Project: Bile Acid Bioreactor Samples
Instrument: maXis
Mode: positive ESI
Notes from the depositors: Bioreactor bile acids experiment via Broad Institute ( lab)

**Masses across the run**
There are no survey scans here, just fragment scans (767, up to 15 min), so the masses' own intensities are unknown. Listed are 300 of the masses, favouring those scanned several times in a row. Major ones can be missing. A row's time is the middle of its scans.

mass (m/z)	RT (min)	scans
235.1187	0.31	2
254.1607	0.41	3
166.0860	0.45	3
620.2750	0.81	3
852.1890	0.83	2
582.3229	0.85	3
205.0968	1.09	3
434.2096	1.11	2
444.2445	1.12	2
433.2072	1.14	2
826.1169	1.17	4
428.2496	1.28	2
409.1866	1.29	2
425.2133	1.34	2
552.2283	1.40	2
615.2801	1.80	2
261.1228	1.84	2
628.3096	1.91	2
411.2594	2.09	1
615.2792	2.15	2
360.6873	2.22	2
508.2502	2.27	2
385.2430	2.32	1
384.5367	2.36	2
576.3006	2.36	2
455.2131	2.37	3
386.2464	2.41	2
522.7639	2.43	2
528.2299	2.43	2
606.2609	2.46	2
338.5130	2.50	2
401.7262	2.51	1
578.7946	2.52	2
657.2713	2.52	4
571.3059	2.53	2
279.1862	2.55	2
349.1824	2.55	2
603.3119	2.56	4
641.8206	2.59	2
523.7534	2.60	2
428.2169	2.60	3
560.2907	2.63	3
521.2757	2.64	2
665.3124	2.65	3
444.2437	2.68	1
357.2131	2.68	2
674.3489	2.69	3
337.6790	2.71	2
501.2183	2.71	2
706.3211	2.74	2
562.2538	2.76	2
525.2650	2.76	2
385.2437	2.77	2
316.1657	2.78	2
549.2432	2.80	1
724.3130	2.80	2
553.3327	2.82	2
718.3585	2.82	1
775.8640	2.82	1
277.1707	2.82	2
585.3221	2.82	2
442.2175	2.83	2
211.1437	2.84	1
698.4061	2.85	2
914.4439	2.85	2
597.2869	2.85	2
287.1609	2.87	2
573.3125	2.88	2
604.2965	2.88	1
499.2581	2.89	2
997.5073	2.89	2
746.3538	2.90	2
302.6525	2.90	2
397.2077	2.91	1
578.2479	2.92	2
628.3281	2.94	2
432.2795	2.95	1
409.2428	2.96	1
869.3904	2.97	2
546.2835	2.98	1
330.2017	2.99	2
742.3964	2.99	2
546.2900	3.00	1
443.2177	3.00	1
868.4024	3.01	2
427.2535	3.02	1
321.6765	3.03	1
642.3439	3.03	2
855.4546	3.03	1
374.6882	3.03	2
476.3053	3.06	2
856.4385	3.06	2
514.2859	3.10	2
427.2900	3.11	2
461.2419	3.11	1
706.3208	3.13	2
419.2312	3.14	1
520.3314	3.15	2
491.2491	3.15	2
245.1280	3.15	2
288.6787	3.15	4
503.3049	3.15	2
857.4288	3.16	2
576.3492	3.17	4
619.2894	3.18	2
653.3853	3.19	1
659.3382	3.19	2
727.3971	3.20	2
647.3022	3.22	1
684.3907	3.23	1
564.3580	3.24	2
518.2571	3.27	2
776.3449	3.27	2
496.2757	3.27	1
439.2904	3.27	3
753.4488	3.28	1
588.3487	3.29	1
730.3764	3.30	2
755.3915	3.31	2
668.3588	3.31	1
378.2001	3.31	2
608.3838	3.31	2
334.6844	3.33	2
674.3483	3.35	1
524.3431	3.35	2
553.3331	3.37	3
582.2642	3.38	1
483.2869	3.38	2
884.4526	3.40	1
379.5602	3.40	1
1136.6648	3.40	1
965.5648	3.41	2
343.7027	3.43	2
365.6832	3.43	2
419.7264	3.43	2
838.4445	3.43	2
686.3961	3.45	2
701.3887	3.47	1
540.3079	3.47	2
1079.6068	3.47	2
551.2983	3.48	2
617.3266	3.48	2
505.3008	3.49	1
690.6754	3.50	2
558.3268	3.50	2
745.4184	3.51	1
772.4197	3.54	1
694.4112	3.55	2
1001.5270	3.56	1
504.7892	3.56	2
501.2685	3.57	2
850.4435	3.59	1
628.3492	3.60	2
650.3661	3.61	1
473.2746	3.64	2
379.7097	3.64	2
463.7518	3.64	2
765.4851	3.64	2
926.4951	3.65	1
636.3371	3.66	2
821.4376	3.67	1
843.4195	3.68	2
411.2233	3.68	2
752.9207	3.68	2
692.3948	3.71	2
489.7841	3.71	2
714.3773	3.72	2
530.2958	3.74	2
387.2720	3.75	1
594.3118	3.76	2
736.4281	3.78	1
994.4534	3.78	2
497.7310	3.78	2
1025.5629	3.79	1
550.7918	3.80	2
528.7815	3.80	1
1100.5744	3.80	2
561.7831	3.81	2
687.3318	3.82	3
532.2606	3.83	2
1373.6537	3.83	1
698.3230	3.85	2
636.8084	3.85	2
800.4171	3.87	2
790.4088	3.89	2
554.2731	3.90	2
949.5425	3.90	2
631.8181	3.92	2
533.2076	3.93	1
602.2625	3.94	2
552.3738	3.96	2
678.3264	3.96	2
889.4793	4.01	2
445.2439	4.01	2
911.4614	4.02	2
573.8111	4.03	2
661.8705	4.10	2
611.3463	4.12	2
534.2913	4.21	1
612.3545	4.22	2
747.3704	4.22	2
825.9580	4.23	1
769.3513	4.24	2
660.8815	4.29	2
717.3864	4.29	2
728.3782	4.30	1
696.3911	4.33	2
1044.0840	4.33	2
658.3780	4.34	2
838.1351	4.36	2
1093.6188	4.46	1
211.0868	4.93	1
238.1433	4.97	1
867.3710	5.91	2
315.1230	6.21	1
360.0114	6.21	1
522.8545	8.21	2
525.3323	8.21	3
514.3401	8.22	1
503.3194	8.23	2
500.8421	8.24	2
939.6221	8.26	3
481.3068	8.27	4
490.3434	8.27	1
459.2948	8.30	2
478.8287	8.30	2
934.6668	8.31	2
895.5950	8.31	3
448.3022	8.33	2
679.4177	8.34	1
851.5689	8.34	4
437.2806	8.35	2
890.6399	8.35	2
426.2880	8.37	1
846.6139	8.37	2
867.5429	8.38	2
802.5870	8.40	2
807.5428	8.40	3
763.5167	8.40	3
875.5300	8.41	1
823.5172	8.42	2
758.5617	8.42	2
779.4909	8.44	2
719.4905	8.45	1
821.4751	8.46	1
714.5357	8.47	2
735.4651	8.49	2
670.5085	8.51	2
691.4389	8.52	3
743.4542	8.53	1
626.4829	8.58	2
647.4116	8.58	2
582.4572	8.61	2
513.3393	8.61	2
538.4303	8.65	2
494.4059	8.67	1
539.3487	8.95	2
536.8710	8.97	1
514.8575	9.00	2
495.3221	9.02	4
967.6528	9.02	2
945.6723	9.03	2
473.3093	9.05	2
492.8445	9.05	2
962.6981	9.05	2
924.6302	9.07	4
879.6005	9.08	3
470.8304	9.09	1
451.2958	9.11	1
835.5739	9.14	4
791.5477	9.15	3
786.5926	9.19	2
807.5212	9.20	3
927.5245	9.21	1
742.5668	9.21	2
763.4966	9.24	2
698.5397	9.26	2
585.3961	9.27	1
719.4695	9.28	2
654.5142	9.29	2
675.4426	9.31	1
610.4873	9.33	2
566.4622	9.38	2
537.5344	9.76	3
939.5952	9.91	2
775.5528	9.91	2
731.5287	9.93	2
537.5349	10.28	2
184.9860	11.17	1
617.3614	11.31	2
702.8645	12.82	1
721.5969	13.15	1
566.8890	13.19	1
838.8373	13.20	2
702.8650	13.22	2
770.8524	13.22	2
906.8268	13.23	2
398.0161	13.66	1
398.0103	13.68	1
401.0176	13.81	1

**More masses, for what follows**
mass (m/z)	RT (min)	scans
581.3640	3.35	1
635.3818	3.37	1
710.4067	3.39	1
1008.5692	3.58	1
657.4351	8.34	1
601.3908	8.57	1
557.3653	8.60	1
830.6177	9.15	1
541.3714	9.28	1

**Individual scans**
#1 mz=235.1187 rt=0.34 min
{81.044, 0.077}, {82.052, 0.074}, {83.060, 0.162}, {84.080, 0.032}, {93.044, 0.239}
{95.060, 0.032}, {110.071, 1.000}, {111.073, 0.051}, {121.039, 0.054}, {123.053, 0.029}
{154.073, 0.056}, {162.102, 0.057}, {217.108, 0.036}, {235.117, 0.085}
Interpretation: Formula C11H14N4O2, ion [M+H]+. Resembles Cyclo(his-pro) (O=C1NC(Cc2cnc[nH]2)C(=O)N2CCCC12) but not peak for peak; possibly an isomer.

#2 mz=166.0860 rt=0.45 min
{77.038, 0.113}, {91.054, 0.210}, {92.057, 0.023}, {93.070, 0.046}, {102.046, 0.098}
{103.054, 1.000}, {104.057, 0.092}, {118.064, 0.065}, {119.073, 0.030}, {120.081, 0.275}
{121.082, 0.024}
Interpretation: Level 2: Phenylalanine | C9H11NO2 | [M+H]+ | c1ccccc1CC(N)C(=O)O

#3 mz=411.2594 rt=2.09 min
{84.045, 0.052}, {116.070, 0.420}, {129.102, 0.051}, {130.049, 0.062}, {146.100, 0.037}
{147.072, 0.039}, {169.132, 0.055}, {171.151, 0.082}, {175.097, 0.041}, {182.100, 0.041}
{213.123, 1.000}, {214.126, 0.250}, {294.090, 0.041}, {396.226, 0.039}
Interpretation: Likely CC(C)C(N)C(=O)NC(C(=O)N1CCCC1C(=O)N1CCCC1C(=O)O)C(C)C or a close isomer (C20H34N4O5, [M+H]+). Estimated probability 0.75.

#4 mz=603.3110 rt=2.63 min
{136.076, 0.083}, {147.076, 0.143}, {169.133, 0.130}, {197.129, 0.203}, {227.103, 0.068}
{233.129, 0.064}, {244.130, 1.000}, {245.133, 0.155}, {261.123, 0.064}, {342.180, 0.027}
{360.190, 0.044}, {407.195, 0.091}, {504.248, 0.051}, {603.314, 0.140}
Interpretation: Likely CC(C)C(N)C(=O)N1CCCC1C(=O)NC(Cc1ccc(O)cc1)C(=O)N1CCCC1C(=O)NC(CCC(N)=O)C(=O)O or a close isomer (C29H42N6O8, [M+H]+). Estimated probability 0.80. Likely class: Polypeptides.

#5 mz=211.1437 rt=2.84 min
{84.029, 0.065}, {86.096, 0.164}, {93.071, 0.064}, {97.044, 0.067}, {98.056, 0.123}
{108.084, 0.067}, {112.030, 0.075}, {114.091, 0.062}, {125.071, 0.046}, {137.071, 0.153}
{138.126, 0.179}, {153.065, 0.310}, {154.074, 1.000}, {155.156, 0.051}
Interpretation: [M+H]+ of C11H18N2O2; a weak lead is Cyclo(proline-leucine), CC(C)CC1NC(=O)C2CCCN2C1=O or something close to it. Estimated probability 0.70.

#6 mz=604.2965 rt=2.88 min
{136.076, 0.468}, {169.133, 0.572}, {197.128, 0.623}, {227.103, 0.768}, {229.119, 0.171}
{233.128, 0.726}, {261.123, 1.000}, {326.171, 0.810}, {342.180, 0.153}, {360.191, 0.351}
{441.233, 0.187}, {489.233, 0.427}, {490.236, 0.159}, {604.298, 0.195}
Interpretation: Likely beta-casochemotide-1, CC(C)C(NC(=O)C1CCCN1C(=O)C(N)Cc1ccc(O)cc1)C(=O)NC(CCC(=O)O)C(=O)N1CCCC1C(=O)O or a close isomer (C29H41N5O9, [M+H]+). Estimated probability 0.74. Likely class: Polypeptides.

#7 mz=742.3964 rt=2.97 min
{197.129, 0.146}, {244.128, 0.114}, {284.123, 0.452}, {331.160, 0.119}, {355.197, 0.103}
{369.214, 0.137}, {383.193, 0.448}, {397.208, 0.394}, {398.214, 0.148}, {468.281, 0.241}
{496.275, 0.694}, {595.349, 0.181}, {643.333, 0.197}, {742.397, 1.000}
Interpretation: [M+H]+ of C33H55N7O12; a weak lead is CCC(C)C(NC(=O)C(CCC(=O)O)NC(=O)CNC(=O)C1CCCN1C(=O)C(N)C(C)C)C(=O)NC(C(=O)NC(CCC(=O)O)C(=O)O)C(C)C or something close to it. Estimated probability 0.61.

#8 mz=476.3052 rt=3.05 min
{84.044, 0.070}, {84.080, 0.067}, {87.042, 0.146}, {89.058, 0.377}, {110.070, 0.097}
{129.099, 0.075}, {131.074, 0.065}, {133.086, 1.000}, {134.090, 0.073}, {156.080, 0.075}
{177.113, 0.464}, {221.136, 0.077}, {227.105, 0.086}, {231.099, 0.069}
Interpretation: [M+NH4]+ of C20H42O11, probably decaethylene glycol, OCCOCCOCCOCCOCCOCCOCCOCCOCCOCCO. Estimated probability 0.83.
Candidates for C20H42O11 [M+NH4]+, with the chance of each: decaethylene glycol, OCCOCCOCCOCCOCCOCCOCCOCCOCCOCCO: 0.83 | other: 0.17

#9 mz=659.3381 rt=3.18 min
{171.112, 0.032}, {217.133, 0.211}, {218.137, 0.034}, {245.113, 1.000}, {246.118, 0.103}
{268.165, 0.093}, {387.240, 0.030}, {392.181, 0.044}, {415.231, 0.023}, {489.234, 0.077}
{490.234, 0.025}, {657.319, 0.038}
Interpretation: Likely CC(NC(=O)C(N)C(C)C)C(=O)N1CCCC1C(=O)NC(Cc1ccccc1)C(=O)N1CCCC1C(=O)NC(CCC(=O)O)C(=O)O or a close isomer (C32H46N6O9, [M+H]+). Estimated probability 0.80. Likely class: Carboxylic acids and derivatives.

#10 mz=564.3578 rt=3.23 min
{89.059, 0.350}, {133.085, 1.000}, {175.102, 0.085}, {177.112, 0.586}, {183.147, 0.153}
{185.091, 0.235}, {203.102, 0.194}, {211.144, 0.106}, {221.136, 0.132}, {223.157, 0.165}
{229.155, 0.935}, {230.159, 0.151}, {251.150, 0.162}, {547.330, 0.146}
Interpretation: [M+NH4]+ of C24H50O13, probably dodecaethylene glycol, OCCOCCOCCOCCOCCOCCOCCOCCOCCOCCOCCOCCO. Estimated probability 0.83.
Candidates for C24H50O13 [M+NH4]+, with the chance of each: dodecaethylene glycol, OCCOCCOCCOCCOCCOCCOCCOCCOCCOCCOCCOCCO: 0.83 | OCCOCCOCCOCCOCCOCCCCOCCOCCOCCOCCOCCOO: 0.03 | COC(COCCOCCOCCOCCOCCOCCOCCOCCOCCOCCO)OC: 0.03 | other: 0.11

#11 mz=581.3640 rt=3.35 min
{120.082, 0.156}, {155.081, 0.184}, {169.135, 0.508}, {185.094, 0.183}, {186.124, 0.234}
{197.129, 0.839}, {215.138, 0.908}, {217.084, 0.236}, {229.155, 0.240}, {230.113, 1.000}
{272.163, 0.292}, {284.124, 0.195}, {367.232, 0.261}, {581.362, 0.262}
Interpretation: [M+H]+ of C28H48N6O7; a weak lead is CC(C)CC(NC(=O)C(NC(=O)C1CCCN1)C(C)C)C(=O)NCC(=O)N1CCCC1C(=O)NC(C(=O)O)C(C)C or something close to it. Estimated probability 0.51.
Candidates for C28H48N6O7 [M+H]+, with the chance of each: CC(C)CC(NC(=O)C(NC(=O)C1CCCN1)C(C)C)C(=O)NCC(=O)N1CCCC1C(=O)NC(C(=O)O)C(C)C: 0.41 | other: 0.59

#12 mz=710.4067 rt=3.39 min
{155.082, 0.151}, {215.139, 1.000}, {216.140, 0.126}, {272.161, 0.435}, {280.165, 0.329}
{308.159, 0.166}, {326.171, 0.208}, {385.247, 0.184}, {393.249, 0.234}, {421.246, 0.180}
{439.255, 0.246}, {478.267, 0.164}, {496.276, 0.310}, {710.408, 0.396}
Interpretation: [M+H]+ of C33H55N7O10; a weak lead is CC(C)CC(NC(=O)C(NC(=O)C1CCCN1C(=O)C(N)CCC(=O)O)C(C)C)C(=O)NCC(=O)N1CCCC1C(=O)NC(C(=O)O)C(C)C or something close to it. Estimated probability 0.65. Likely class: Polypeptides.

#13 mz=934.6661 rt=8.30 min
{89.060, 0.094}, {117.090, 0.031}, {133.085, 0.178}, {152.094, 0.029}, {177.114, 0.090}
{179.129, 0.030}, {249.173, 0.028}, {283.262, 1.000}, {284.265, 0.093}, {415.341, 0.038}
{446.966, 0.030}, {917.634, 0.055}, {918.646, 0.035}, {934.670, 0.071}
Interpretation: [M+NH4]+ of C46H92O17; a weak lead is CCCCCCCCCCCCCCCC(=O)OCCOCCOCCOCCOCCOCCOCCOCCOCCOCCOCCOCCOCCOCCOCCO or something close to it. Estimated probability 0.70.

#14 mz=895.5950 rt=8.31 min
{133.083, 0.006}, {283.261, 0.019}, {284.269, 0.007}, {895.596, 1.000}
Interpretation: [M+Na]+ of C44H88O16; a weak lead is CCCCCCCCCCCCCCCC(=O)OCCOCCOCCOCCOCCOCCOCCOCCOCCOCCOCCOCCOCCOCCO or something close to it. Estimated probability 0.67.

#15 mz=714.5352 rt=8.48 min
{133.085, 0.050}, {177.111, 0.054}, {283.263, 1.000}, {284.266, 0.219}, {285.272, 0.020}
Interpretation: Likely CCCCCCCCCCCCCCCC(=O)OCCOCCOCCOCCOCCOCCOCCOCCOCCOCCO or a close isomer (C36H72O12, [M+NH4]+). Estimated probability 0.74.

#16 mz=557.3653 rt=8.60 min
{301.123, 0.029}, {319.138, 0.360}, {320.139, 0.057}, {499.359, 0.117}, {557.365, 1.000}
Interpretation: Likely CCCCCCCCCCCCCCCC(=O)OCCOCCOCCOCCOCCOCC(=O)O or a close isomer (C28H54O9, [M+Na]+). Estimated probability 0.74.

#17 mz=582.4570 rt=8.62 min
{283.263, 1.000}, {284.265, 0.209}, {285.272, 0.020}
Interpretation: Likely CCCCCCCCCCCCCCCC(=O)OCCOCCOCCOCCOCCOCCOCCO or a close isomer (C30H60O9, [M+NH4]+). Estimated probability 0.75.

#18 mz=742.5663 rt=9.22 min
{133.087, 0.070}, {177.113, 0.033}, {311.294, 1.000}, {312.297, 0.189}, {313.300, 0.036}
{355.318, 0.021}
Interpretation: [M+NH4]+ of C38H76O12; a weak lead is CCCCCCCCCCCCCCCCCC(=O)OCCOCCOCCOCCOCCOCCOCCOCCOCCOCCO or something close to it. Estimated probability 0.69.

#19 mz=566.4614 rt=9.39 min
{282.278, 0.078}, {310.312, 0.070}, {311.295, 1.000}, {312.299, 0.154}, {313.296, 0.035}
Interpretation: Likely CCCCCCCCCCCCCCCCCC(=O)OCCOCCOCCOCCOCCOCCO or a close isomer (C30H60O8, [M+NH4]+). Estimated probability 0.70.

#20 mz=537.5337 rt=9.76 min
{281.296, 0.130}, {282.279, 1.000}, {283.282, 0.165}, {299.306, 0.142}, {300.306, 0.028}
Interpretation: [M+H]+ of C34H68N2O2; a weak lead is N-[2-(hexadecanoylamino)ethyl]hexadecanamide, CCCCCCCCCCCCCCCC(=O)NCCNC(=O)CCCCCCCCCCCCCCC or something close to it. Estimated probability 0.68.

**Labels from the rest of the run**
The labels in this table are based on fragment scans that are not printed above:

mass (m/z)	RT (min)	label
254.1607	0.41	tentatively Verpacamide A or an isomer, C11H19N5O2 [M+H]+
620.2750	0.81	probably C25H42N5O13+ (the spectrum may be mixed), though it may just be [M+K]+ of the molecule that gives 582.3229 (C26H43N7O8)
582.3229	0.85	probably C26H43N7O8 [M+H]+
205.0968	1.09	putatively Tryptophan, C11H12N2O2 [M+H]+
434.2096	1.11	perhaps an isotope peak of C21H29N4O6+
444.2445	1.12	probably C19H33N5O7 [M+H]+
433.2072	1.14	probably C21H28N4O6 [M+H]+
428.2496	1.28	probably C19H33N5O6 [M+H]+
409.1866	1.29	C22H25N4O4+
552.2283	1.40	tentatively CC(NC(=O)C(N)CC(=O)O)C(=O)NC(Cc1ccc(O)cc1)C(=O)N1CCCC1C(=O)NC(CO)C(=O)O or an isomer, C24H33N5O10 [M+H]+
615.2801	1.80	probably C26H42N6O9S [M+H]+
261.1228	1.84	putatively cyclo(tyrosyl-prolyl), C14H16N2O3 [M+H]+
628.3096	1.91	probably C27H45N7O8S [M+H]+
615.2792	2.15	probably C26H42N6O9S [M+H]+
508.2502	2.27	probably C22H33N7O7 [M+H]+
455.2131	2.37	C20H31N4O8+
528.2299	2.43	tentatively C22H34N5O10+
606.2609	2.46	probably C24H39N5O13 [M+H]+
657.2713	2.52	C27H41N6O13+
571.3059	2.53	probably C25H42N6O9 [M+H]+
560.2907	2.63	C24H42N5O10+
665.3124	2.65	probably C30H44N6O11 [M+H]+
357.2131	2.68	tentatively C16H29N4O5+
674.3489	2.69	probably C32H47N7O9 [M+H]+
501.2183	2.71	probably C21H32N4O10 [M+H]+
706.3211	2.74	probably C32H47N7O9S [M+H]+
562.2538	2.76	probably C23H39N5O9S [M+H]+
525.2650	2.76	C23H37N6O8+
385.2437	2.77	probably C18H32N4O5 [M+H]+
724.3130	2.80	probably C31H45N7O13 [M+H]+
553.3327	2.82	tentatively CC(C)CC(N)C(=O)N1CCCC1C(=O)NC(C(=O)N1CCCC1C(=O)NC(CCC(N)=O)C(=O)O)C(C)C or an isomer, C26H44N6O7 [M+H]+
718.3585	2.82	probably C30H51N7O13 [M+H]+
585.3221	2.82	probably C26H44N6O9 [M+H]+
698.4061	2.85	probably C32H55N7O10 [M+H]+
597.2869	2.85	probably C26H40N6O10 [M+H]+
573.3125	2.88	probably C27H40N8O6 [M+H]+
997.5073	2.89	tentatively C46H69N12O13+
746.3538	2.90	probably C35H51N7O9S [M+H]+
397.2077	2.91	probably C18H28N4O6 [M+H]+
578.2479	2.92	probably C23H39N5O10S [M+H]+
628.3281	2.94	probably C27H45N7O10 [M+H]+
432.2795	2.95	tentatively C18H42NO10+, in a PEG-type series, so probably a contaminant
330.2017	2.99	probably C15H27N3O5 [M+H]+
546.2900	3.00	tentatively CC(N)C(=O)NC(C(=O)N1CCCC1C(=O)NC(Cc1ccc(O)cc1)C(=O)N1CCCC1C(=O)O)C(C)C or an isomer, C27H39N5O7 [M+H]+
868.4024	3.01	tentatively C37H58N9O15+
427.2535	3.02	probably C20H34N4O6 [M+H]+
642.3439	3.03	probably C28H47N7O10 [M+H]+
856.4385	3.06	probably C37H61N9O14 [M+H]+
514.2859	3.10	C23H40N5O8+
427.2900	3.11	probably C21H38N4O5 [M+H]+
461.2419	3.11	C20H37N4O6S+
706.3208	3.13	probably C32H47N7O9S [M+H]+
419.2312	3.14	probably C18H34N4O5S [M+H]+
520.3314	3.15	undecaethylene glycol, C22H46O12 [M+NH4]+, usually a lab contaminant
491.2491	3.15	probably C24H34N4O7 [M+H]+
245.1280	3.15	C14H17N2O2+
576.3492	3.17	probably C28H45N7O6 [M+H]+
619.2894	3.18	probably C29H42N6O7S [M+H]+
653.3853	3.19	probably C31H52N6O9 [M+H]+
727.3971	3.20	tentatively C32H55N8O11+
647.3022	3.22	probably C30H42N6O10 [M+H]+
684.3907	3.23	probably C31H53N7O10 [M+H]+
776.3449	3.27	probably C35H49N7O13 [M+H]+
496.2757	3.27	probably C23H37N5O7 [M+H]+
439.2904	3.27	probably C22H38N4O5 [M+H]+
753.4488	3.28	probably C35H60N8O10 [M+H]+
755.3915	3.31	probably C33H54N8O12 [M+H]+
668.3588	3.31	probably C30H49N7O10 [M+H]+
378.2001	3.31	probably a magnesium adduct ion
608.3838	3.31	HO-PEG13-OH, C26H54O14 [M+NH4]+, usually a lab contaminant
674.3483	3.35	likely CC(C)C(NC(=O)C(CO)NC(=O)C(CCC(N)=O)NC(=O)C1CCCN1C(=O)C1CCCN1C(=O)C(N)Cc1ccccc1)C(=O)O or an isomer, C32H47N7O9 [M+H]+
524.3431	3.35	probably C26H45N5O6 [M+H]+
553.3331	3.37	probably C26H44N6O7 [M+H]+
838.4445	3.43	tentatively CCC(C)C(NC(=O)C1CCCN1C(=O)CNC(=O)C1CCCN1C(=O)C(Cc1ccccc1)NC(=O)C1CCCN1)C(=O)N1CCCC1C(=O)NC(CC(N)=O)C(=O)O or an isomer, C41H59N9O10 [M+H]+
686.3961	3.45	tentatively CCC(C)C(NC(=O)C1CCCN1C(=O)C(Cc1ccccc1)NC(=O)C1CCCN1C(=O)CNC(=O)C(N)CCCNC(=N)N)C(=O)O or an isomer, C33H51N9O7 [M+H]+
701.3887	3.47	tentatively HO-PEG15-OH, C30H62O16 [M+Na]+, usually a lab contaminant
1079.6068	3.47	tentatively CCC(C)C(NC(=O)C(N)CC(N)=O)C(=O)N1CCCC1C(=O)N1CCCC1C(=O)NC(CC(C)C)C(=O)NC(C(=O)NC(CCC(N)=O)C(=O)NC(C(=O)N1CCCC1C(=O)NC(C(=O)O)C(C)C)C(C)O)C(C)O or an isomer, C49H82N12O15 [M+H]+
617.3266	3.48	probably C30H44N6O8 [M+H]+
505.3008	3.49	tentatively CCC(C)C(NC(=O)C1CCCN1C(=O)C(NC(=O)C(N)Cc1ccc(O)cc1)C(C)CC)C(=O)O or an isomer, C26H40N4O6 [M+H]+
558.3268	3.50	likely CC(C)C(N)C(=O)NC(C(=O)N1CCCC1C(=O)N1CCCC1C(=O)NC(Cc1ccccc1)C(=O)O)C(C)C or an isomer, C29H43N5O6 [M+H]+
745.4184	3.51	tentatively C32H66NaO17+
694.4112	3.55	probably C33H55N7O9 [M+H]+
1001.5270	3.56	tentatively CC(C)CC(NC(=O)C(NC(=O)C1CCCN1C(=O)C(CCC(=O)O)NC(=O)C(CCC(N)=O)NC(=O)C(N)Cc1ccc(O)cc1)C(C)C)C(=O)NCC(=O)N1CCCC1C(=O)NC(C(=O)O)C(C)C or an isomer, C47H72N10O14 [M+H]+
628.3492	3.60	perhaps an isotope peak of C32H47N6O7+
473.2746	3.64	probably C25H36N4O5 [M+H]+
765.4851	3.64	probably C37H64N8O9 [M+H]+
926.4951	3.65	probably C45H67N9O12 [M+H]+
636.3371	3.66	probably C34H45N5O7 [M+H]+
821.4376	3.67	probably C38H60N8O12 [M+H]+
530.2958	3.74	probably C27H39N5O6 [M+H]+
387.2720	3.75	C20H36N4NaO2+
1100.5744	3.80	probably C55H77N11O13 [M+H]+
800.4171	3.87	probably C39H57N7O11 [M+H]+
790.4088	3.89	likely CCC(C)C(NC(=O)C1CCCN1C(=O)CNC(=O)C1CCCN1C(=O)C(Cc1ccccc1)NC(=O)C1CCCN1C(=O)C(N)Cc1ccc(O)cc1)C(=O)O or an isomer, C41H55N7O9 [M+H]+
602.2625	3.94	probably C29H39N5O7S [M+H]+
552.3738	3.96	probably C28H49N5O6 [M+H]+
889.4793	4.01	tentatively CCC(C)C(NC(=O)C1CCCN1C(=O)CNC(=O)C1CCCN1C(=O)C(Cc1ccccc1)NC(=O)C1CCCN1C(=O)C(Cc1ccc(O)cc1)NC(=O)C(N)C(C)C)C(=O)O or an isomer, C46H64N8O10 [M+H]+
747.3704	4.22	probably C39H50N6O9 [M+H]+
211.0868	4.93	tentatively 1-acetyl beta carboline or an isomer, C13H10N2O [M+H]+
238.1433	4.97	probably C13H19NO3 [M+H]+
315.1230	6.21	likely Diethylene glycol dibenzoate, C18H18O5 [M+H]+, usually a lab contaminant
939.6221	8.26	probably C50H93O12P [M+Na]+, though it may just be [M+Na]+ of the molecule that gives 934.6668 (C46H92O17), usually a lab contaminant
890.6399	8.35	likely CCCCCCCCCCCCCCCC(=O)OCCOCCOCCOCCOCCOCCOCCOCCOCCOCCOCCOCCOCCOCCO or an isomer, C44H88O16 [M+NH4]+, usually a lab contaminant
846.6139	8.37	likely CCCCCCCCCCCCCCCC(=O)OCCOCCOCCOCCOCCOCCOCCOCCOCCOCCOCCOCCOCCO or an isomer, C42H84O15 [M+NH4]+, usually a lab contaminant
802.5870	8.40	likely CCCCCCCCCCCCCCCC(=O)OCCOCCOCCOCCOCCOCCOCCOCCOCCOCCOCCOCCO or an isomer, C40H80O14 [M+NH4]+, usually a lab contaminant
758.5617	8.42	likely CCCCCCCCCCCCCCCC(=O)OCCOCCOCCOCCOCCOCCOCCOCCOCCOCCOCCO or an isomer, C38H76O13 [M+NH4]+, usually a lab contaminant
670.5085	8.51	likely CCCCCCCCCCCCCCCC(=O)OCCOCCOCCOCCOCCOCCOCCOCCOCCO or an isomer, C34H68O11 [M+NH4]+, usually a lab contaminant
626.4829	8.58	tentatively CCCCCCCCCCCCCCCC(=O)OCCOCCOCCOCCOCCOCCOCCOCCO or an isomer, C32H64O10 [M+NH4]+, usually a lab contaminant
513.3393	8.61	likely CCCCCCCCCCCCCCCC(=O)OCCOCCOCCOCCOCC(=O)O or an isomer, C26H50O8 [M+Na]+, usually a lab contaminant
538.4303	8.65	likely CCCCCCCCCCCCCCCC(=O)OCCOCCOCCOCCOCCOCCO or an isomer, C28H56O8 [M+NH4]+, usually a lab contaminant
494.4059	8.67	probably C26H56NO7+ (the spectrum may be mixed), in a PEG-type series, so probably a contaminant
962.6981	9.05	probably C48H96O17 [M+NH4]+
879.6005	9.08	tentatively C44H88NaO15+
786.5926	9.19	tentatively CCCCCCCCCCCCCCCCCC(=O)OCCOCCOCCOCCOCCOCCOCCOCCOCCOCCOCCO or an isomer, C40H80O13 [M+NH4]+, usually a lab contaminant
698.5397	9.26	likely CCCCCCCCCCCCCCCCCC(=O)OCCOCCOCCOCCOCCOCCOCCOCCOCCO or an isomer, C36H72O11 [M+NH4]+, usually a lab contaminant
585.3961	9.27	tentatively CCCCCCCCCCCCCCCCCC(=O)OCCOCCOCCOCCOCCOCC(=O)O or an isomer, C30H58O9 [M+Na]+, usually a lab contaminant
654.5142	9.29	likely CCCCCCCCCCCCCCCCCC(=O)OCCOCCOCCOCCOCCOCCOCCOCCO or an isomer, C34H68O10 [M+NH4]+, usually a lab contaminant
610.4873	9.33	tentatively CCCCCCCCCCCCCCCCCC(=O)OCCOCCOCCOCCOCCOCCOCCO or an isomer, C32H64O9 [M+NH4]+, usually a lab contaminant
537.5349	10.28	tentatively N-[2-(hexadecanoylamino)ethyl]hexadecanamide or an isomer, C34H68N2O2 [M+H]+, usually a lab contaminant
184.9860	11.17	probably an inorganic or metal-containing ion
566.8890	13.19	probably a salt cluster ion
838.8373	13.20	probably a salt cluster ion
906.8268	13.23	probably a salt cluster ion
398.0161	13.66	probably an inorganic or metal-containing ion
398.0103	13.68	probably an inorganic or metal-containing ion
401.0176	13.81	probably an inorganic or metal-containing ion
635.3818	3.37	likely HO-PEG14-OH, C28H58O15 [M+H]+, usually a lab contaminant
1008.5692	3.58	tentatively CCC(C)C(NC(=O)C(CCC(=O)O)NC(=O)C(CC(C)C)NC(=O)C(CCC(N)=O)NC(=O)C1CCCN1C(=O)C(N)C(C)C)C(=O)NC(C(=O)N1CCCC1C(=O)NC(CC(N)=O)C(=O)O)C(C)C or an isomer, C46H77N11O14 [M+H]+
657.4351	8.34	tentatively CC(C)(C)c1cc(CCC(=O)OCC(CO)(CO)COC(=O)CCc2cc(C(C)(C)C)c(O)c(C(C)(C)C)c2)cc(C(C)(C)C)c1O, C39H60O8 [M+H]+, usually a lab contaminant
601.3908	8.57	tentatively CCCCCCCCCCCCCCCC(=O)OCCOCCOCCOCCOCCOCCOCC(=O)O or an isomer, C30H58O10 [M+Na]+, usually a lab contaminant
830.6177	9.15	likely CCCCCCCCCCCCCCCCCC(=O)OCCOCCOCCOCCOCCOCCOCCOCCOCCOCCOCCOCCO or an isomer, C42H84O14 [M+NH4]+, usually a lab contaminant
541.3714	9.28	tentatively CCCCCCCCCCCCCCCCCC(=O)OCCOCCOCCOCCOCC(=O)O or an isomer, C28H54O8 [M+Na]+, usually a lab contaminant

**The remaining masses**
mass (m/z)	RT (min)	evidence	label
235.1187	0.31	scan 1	tentatively Cyclo(his-pro) or an isomer, C11H14N4O2 [M+H]+
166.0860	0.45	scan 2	putatively Phenylalanine, C9H11NO2 [M+H]+
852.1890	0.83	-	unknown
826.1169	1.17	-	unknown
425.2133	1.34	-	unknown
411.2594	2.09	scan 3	likely CC(C)C(N)C(=O)NC(C(=O)N1CCCC1C(=O)N1CCCC1C(=O)O)C(C)C or an isomer, C20H34N4O5 [M+H]+
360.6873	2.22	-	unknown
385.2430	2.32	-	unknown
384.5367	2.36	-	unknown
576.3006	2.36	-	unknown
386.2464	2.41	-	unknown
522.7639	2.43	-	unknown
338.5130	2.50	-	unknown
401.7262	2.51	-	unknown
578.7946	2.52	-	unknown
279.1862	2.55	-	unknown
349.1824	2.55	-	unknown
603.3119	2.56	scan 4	likely CC(C)C(N)C(=O)N1CCCC1C(=O)NC(Cc1ccc(O)cc1)C(=O)N1CCCC1C(=O)NC(CCC(N)=O)C(=O)O or an isomer, C29H42N6O8 [M+H]+
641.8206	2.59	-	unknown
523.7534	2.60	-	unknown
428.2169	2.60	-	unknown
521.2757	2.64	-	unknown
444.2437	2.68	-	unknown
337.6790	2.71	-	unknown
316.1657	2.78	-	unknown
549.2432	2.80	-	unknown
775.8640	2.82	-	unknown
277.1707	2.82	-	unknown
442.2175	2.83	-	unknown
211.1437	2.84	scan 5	tentatively Cyclo(proline-leucine) or an isomer, C11H18N2O2 [M+H]+
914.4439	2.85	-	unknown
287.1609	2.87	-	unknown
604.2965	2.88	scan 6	likely beta-casochemotide-1 or an isomer, C29H41N5O9 [M+H]+
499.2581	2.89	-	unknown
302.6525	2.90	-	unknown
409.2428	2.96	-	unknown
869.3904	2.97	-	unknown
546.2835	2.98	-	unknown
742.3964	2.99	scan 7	tentatively CCC(C)C(NC(=O)C(CCC(=O)O)NC(=O)CNC(=O)C1CCCN1C(=O)C(N)C(C)C)C(=O)NC(C(=O)NC(CCC(=O)O)C(=O)O)C(C)C or an isomer, C33H55N7O12 [M+H]+
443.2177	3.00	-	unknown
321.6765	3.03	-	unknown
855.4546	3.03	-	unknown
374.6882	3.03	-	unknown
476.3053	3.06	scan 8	likely decaethylene glycol, C20H42O11 [M+NH4]+, usually a lab contaminant
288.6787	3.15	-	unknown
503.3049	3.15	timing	probably [M+H]+ of the molecule that gives 520.3314 (undecaethylene glycol), usually a lab contaminant
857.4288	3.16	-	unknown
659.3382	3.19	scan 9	likely CC(NC(=O)C(N)C(C)C)C(=O)N1CCCC1C(=O)NC(Cc1ccccc1)C(=O)N1CCCC1C(=O)NC(CCC(=O)O)C(=O)O or an isomer, C32H46N6O9 [M+H]+
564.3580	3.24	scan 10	likely dodecaethylene glycol, C24H50O13 [M+NH4]+, usually a lab contaminant
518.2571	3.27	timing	probably [M+Na]+ of the molecule that gives 496.2757 (C23H37N5O7)
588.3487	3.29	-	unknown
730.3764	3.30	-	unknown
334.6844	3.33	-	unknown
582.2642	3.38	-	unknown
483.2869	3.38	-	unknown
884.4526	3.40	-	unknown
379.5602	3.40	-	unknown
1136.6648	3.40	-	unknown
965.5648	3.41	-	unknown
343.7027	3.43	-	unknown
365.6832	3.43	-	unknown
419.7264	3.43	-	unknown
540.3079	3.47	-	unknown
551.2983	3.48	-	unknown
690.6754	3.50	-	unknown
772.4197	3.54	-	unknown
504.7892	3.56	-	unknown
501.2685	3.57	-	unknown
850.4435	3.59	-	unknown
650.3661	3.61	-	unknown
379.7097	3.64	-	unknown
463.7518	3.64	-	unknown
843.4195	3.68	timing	probably [M+Na]+ of the molecule that gives 821.4376 (C38H60N8O12)
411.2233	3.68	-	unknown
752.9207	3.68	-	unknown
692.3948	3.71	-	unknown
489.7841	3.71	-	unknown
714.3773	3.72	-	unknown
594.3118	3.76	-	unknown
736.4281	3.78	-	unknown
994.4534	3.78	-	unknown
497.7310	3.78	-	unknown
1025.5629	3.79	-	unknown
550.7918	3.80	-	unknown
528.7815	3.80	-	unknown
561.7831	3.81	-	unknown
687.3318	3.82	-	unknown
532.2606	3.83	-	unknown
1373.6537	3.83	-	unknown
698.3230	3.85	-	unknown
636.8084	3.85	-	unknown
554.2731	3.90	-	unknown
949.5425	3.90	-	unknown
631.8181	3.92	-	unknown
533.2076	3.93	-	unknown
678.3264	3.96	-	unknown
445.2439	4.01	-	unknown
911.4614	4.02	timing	probably [M+Na]+ of the molecule that gives 889.4793 (C46H64N8O10)
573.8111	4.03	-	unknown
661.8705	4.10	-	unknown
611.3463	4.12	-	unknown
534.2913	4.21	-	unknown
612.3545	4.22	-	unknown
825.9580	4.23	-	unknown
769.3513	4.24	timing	probably [M+Na]+ of the molecule that gives 747.3704 (C39H50N6O9)
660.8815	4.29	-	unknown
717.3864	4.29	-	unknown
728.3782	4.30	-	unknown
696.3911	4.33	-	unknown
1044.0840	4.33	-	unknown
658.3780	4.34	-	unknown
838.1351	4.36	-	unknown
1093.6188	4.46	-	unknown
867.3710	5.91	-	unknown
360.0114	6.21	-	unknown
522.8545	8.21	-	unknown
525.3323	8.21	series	likely an ethoxylated polymer, in a series with steps of C2H4O
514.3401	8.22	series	likely an ethoxylated polymer, in a series with steps of C2H4O
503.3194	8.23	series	likely an ethoxylated polymer, in a series with steps of C2H4O
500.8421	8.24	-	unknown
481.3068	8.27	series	likely an ethoxylated polymer, in a series with steps of C2H4O
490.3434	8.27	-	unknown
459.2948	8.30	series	likely an ethoxylated polymer, in a series with steps of C2H4O
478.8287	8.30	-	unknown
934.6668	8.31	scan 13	tentatively CCCCCCCCCCCCCCCC(=O)OCCOCCOCCOCCOCCOCCOCCOCCOCCOCCOCCOCCOCCOCCOCCO or an isomer, C46H92O17 [M+NH4]+, usually a lab contaminant
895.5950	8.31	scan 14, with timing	probably [M+Na]+ of the molecule that gives 890.6399 (C44H88O16), usually a lab contaminant
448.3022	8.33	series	likely an ethoxylated polymer, in a series with steps of C2H4O
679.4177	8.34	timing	probably [M+Na]+ of the molecule that gives 657.4351 (C39H60O8), usually a lab contaminant
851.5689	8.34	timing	probably [M+Na]+ of the molecule that gives 846.6139 (C42H84O15), usually a lab contaminant
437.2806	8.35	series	likely an ethoxylated polymer, in a series with steps of C2H4O
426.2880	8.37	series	likely an ethoxylated polymer, in a series with steps of C2H4O
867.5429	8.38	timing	probably [M+K]+ of the molecule that gives 846.6139 (C42H84O15), usually a lab contaminant
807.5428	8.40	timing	probably [M+Na]+ of the molecule that gives 802.5870 (C40H80O14), usually a lab contaminant
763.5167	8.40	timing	probably [M+Na]+ of the molecule that gives 758.5617 (C38H76O13), usually a lab contaminant
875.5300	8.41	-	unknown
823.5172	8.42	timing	probably [M+K]+ of the molecule that gives 802.5870 (C40H80O14), usually a lab contaminant
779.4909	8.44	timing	probably [M+K]+ of the molecule that gives 758.5617 (C38H76O13), usually a lab contaminant
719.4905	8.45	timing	probably [M+Na]+ of the molecule that gives 714.5357 (C36H72O12), usually a lab contaminant
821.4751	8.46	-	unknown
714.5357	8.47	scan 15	likely CCCCCCCCCCCCCCCC(=O)OCCOCCOCCOCCOCCOCCOCCOCCOCCOCCO or an isomer, C36H72O12 [M+NH4]+, usually a lab contaminant
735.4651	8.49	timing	probably [M+K]+ of the molecule that gives 714.5357 (C36H72O12), usually a lab contaminant
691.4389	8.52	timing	probably [M+K]+ of the molecule that gives 670.5085 (C34H68O11), usually a lab contaminant
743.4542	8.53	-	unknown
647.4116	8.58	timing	probably [M+K]+ of the molecule that gives 626.4829 (C32H64O10), usually a lab contaminant
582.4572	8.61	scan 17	likely CCCCCCCCCCCCCCCC(=O)OCCOCCOCCOCCOCCOCCOCCO or an isomer, C30H60O9 [M+NH4]+, usually a lab contaminant
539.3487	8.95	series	likely an ethoxylated polymer, in a series with steps of C2H4O
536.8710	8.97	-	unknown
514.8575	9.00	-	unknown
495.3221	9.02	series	likely an ethoxylated polymer, in a series with steps of C2H4O
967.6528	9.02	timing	probably [M+Na]+ of the molecule that gives 962.6981 (C48H96O17)
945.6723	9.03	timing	probably [M+H]+ of the molecule that gives 962.6981 (C48H96O17)
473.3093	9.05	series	likely an ethoxylated polymer, in a series with steps of C2H4O
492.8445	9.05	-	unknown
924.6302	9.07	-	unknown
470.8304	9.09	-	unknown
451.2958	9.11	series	likely an ethoxylated polymer, in a series with steps of C2H4O
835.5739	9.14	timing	probably [M+Na]+ of the molecule that gives 830.6177 (C42H84O14), usually a lab contaminant
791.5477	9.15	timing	probably [M+Na]+ of the molecule that gives 786.5926 (C40H80O13), usually a lab contaminant
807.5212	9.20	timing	probably [M+K]+ of the molecule that gives 786.5926 (C40H80O13), usually a lab contaminant
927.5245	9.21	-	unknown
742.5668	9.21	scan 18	tentatively CCCCCCCCCCCCCCCCCC(=O)OCCOCCOCCOCCOCCOCCOCCOCCOCCOCCO or an isomer, C38H76O12 [M+NH4]+, usually a lab contaminant
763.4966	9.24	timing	probably [M+K]+ of the molecule that gives 742.5668 (C38H76O12), usually a lab contaminant
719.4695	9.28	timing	probably [M+K]+ of the molecule that gives 698.5397 (C36H72O11), usually a lab contaminant
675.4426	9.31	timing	probably [M+K]+ of the molecule that gives 654.5142 (C34H68O10), usually a lab contaminant
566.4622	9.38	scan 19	likely CCCCCCCCCCCCCCCCCC(=O)OCCOCCOCCOCCOCCOCCO or an isomer, C30H60O8 [M+NH4]+, usually a lab contaminant
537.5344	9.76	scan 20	tentatively N-[2-(hexadecanoylamino)ethyl]hexadecanamide or an isomer, C34H68N2O2 [M+H]+, usually a lab contaminant
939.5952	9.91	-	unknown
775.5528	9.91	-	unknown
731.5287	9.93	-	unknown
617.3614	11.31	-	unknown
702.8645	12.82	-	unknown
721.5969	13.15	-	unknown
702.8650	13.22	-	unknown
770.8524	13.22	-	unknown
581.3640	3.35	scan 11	tentatively CC(C)CC(NC(=O)C(NC(=O)C1CCCN1)C(C)C)C(=O)NCC(=O)N1CCCC1C(=O)NC(C(=O)O)C(C)C or an isomer, C28H48N6O7 [M+H]+
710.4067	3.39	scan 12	tentatively CC(C)CC(NC(=O)C(NC(=O)C1CCCN1C(=O)C(N)CCC(=O)O)C(C)C)C(=O)NCC(=O)N1CCCC1C(=O)NC(C(=O)O)C(C)C or an isomer, C33H55N7O10 [M+H]+
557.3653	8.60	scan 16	likely CCCCCCCCCCCCCCCC(=O)OCCOCCOCCOCCOCCOCC(=O)O or an isomer, C28H54O9 [M+Na]+, usually a lab contaminant

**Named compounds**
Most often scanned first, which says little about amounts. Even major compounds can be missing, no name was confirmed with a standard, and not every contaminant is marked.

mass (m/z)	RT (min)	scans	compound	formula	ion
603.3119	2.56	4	likely CC(C)C(N)C(=O)N1CCCC1C(=O)NC(Cc1ccc(O)cc1)C(=O)N1CCCC1C(=O)NC(CCC(N)=O)C(=O)O or an isomer	C29H42N6O8	[M+H]+
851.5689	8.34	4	likely CCCCCCCCCCCCCCCC(=O)OCCOCCOCCOCCOCCOCCOCCOCCOCCOCCOCCOCCOCCO or an isomer, usually a lab contaminant	C42H84O15	probably [M+Na]+
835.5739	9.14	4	likely CCCCCCCCCCCCCCCCCC(=O)OCCOCCOCCOCCOCCOCCOCCOCCOCCOCCOCCOCCO or an isomer, usually a lab contaminant	C42H84O14	probably [M+Na]+
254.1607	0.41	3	tentatively Verpacamide A or an isomer	C11H19N5O2	[M+H]+
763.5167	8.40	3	likely CCCCCCCCCCCCCCCC(=O)OCCOCCOCCOCCOCCOCCOCCOCCOCCOCCOCCO or an isomer, usually a lab contaminant	C38H76O13	probably [M+Na]+
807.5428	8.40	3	likely CCCCCCCCCCCCCCCC(=O)OCCOCCOCCOCCOCCOCCOCCOCCOCCOCCOCCOCCO or an isomer, usually a lab contaminant	C40H80O14	probably [M+Na]+
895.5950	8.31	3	likely CCCCCCCCCCCCCCCC(=O)OCCOCCOCCOCCOCCOCCOCCOCCOCCOCCOCCOCCOCCOCCO or an isomer, usually a lab contaminant	C44H88O16	probably [M+Na]+
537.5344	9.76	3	tentatively N-[2-(hexadecanoylamino)ethyl]hexadecanamide or an isomer, usually a lab contaminant	C34H68N2O2	[M+H]+
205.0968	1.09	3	putatively Tryptophan	C11H12N2O2	[M+H]+
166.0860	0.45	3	putatively Phenylalanine	C9H11NO2	[M+H]+
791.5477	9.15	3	tentatively CCCCCCCCCCCCCCCCCC(=O)OCCOCCOCCOCCOCCOCCOCCOCCOCCOCCOCCO or an isomer, usually a lab contaminant	C40H80O13	probably [M+Na]+
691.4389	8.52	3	likely CCCCCCCCCCCCCCCC(=O)OCCOCCOCCOCCOCCOCCOCCOCCOCCO or an isomer, usually a lab contaminant	C34H68O11	probably [M+K]+
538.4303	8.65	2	likely CCCCCCCCCCCCCCCC(=O)OCCOCCOCCOCCOCCOCCO or an isomer, usually a lab contaminant	C28H56O8	[M+NH4]+
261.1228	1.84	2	putatively cyclo(tyrosyl-prolyl)	C14H16N2O3	[M+H]+
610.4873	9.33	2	tentatively CCCCCCCCCCCCCCCCCC(=O)OCCOCCOCCOCCOCCOCCOCCO or an isomer, usually a lab contaminant	C32H64O9	[M+NH4]+
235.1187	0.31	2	tentatively Cyclo(his-pro) or an isomer	C11H14N4O2	[M+H]+
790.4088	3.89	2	likely CCC(C)C(NC(=O)C1CCCN1C(=O)CNC(=O)C1CCCN1C(=O)C(Cc1ccccc1)NC(=O)C1CCCN1C(=O)C(N)Cc1ccc(O)cc1)C(=O)O or an isomer	C41H55N7O9	[M+H]+
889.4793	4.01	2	tentatively CCC(C)C(NC(=O)C1CCCN1C(=O)CNC(=O)C1CCCN1C(=O)C(Cc1ccccc1)NC(=O)C1CCCN1C(=O)C(Cc1ccc(O)cc1)NC(=O)C(N)C(C)C)C(=O)O or an isomer	C46H64N8O10	[M+H]+
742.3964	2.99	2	tentatively CCC(C)C(NC(=O)C(CCC(=O)O)NC(=O)CNC(=O)C1CCCN1C(=O)C(N)C(C)C)C(=O)NC(C(=O)NC(CCC(=O)O)C(=O)O)C(C)C or an isomer	C33H55N7O12	[M+H]+
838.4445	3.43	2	tentatively CCC(C)C(NC(=O)C1CCCN1C(=O)CNC(=O)C1CCCN1C(=O)C(Cc1ccccc1)NC(=O)C1CCCN1)C(=O)N1CCCC1C(=O)NC(CC(N)=O)C(=O)O or an isomer	C41H59N9O10	[M+H]+
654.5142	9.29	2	likely CCCCCCCCCCCCCCCCCC(=O)OCCOCCOCCOCCOCCOCCOCCOCCO or an isomer, usually a lab contaminant	C34H68O10	[M+NH4]+
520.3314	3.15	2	undecaethylene glycol, usually a lab contaminant	C22H46O12	[M+NH4]+
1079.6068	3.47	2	tentatively CCC(C)C(NC(=O)C(N)CC(N)=O)C(=O)N1CCCC1C(=O)N1CCCC1C(=O)NC(CC(C)C)C(=O)NC(C(=O)NC(CCC(N)=O)C(=O)NC(C(=O)N1CCCC1C(=O)NC(C(=O)O)C(C)C)C(C)O)C(C)O or an isomer	C49H82N12O15	[M+H]+
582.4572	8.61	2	likely CCCCCCCCCCCCCCCC(=O)OCCOCCOCCOCCOCCOCCOCCO or an isomer, usually a lab contaminant	C30H60O9	[M+NH4]+
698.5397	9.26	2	likely CCCCCCCCCCCCCCCCCC(=O)OCCOCCOCCOCCOCCOCCOCCOCCOCCO or an isomer, usually a lab contaminant	C36H72O11	[M+NH4]+
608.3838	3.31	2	HO-PEG13-OH, usually a lab contaminant	C26H54O14	[M+NH4]+
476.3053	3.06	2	likely decaethylene glycol, usually a lab contaminant	C20H42O11	[M+NH4]+
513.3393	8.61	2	likely CCCCCCCCCCCCCCCC(=O)OCCOCCOCCOCCOCC(=O)O or an isomer, usually a lab contaminant	C26H50O8	[M+Na]+
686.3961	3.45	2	tentatively CCC(C)C(NC(=O)C1CCCN1C(=O)C(Cc1ccccc1)NC(=O)C1CCCN1C(=O)CNC(=O)C(N)CCCNC(=N)N)C(=O)O or an isomer	C33H51N9O7	[M+H]+
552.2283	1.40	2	tentatively CC(NC(=O)C(N)CC(=O)O)C(=O)NC(Cc1ccc(O)cc1)C(=O)N1CCCC1C(=O)NC(CO)C(=O)O or an isomer	C24H33N5O10	[M+H]+
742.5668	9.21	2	tentatively CCCCCCCCCCCCCCCCCC(=O)OCCOCCOCCOCCOCCOCCOCCOCCOCCOCCO or an isomer, usually a lab contaminant	C38H76O12	[M+NH4]+
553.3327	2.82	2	tentatively CC(C)CC(N)C(=O)N1CCCC1C(=O)NC(C(=O)N1CCCC1C(=O)NC(CCC(N)=O)C(=O)O)C(C)C or an isomer	C26H44N6O7	[M+H]+
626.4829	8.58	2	tentatively CCCCCCCCCCCCCCCC(=O)OCCOCCOCCOCCOCCOCCOCCOCCO or an isomer, usually a lab contaminant	C32H64O10	[M+NH4]+
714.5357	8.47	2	likely CCCCCCCCCCCCCCCC(=O)OCCOCCOCCOCCOCCOCCOCCOCCOCCOCCO or an isomer, usually a lab contaminant	C36H72O12	[M+NH4]+
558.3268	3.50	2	likely CC(C)C(N)C(=O)NC(C(=O)N1CCCC1C(=O)N1CCCC1C(=O)NC(Cc1ccccc1)C(=O)O)C(C)C or an isomer	C29H43N5O6	[M+H]+
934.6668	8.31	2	tentatively CCCCCCCCCCCCCCCC(=O)OCCOCCOCCOCCOCCOCCOCCOCCOCCOCCOCCOCCOCCOCCOCCO or an isomer, usually a lab contaminant	C46H92O17	[M+NH4]+
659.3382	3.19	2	likely CC(NC(=O)C(N)C(C)C)C(=O)N1CCCC1C(=O)NC(Cc1ccccc1)C(=O)N1CCCC1C(=O)NC(CCC(=O)O)C(=O)O or an isomer	C32H46N6O9	[M+H]+
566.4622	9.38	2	likely CCCCCCCCCCCCCCCCCC(=O)OCCOCCOCCOCCOCCOCCO or an isomer, usually a lab contaminant	C30H60O8	[M+NH4]+
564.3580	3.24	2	likely dodecaethylene glycol, usually a lab contaminant	C24H50O13	[M+NH4]+
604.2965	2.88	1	likely beta-casochemotide-1 or an isomer	C29H41N5O9	[M+H]+
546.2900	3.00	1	tentatively CC(N)C(=O)NC(C(=O)N1CCCC1C(=O)NC(Cc1ccc(O)cc1)C(=O)N1CCCC1C(=O)O)C(C)C or an isomer	C27H39N5O7	[M+H]+
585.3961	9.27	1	tentatively CCCCCCCCCCCCCCCCCC(=O)OCCOCCOCCOCCOCCOCC(=O)O or an isomer, usually a lab contaminant	C30H58O9	[M+Na]+
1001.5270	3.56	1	tentatively CC(C)CC(NC(=O)C(NC(=O)C1CCCN1C(=O)C(CCC(=O)O)NC(=O)C(CCC(N)=O)NC(=O)C(N)Cc1ccc(O)cc1)C(C)C)C(=O)NCC(=O)N1CCCC1C(=O)NC(C(=O)O)C(C)C or an isomer	C47H72N10O14	[M+H]+
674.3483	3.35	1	likely CC(C)C(NC(=O)C(CO)NC(=O)C(CCC(N)=O)NC(=O)C1CCCN1C(=O)C1CCCN1C(=O)C(N)Cc1ccccc1)C(=O)O or an isomer	C32H47N7O9	[M+H]+
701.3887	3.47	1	tentatively HO-PEG15-OH, usually a lab contaminant	C30H62O16	[M+Na]+
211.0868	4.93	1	tentatively 1-acetyl beta carboline or an isomer	C13H10N2O	[M+H]+
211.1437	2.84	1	tentatively Cyclo(proline-leucine) or an isomer	C11H18N2O2	[M+H]+
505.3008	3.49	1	tentatively CCC(C)C(NC(=O)C1CCCN1C(=O)C(NC(=O)C(N)Cc1ccc(O)cc1)C(C)CC)C(=O)O or an isomer	C26H40N4O6	[M+H]+
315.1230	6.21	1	likely Diethylene glycol dibenzoate, usually a lab contaminant	C18H18O5	[M+H]+
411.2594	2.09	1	likely CC(C)C(N)C(=O)NC(C(=O)N1CCCC1C(=O)N1CCCC1C(=O)O)C(C)C or an isomer	C20H34N4O5	[M+H]+
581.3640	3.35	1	tentatively CC(C)CC(NC(=O)C(NC(=O)C1CCCN1)C(C)C)C(=O)NCC(=O)N1CCCC1C(=O)NC(C(=O)O)C(C)C or an isomer	C28H48N6O7	[M+H]+
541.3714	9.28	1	tentatively CCCCCCCCCCCCCCCCCC(=O)OCCOCCOCCOCCOCC(=O)O or an isomer, usually a lab contaminant	C28H54O8	[M+Na]+
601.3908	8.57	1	tentatively CCCCCCCCCCCCCCCC(=O)OCCOCCOCCOCCOCCOCCOCC(=O)O or an isomer, usually a lab contaminant	C30H58O10	[M+Na]+
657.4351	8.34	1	tentatively CC(C)(C)c1cc(CCC(=O)OCC(CO)(CO)COC(=O)CCc2cc(C(C)(C)C)c(O)c(C(C)(C)C)c2)cc(C(C)(C)C)c1O, usually a lab contaminant	C39H60O8	[M+H]+
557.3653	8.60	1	likely CCCCCCCCCCCCCCCC(=O)OCCOCCOCCOCCOCCOCC(=O)O or an isomer, usually a lab contaminant	C28H54O9	[M+Na]+
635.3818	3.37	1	likely HO-PEG14-OH, usually a lab contaminant	C28H58O15	[M+H]+
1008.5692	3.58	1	tentatively CCC(C)C(NC(=O)C(CCC(=O)O)NC(=O)C(CC(C)C)NC(=O)C(CCC(N)=O)NC(=O)C1CCCN1C(=O)C(N)C(C)C)C(=O)NC(C(=O)N1CCCC1C(=O)NC(CC(N)=O)C(=O)O)C(C)C or an isomer	C46H77N11O14	[M+H]+
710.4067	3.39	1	tentatively CC(C)CC(NC(=O)C(NC(=O)C1CCCN1C(=O)C(N)CCC(=O)O)C(C)C)C(=O)NCC(=O)N1CCCC1C(=O)NC(C(=O)O)C(C)C or an isomer	C33H55N7O10	[M+H]+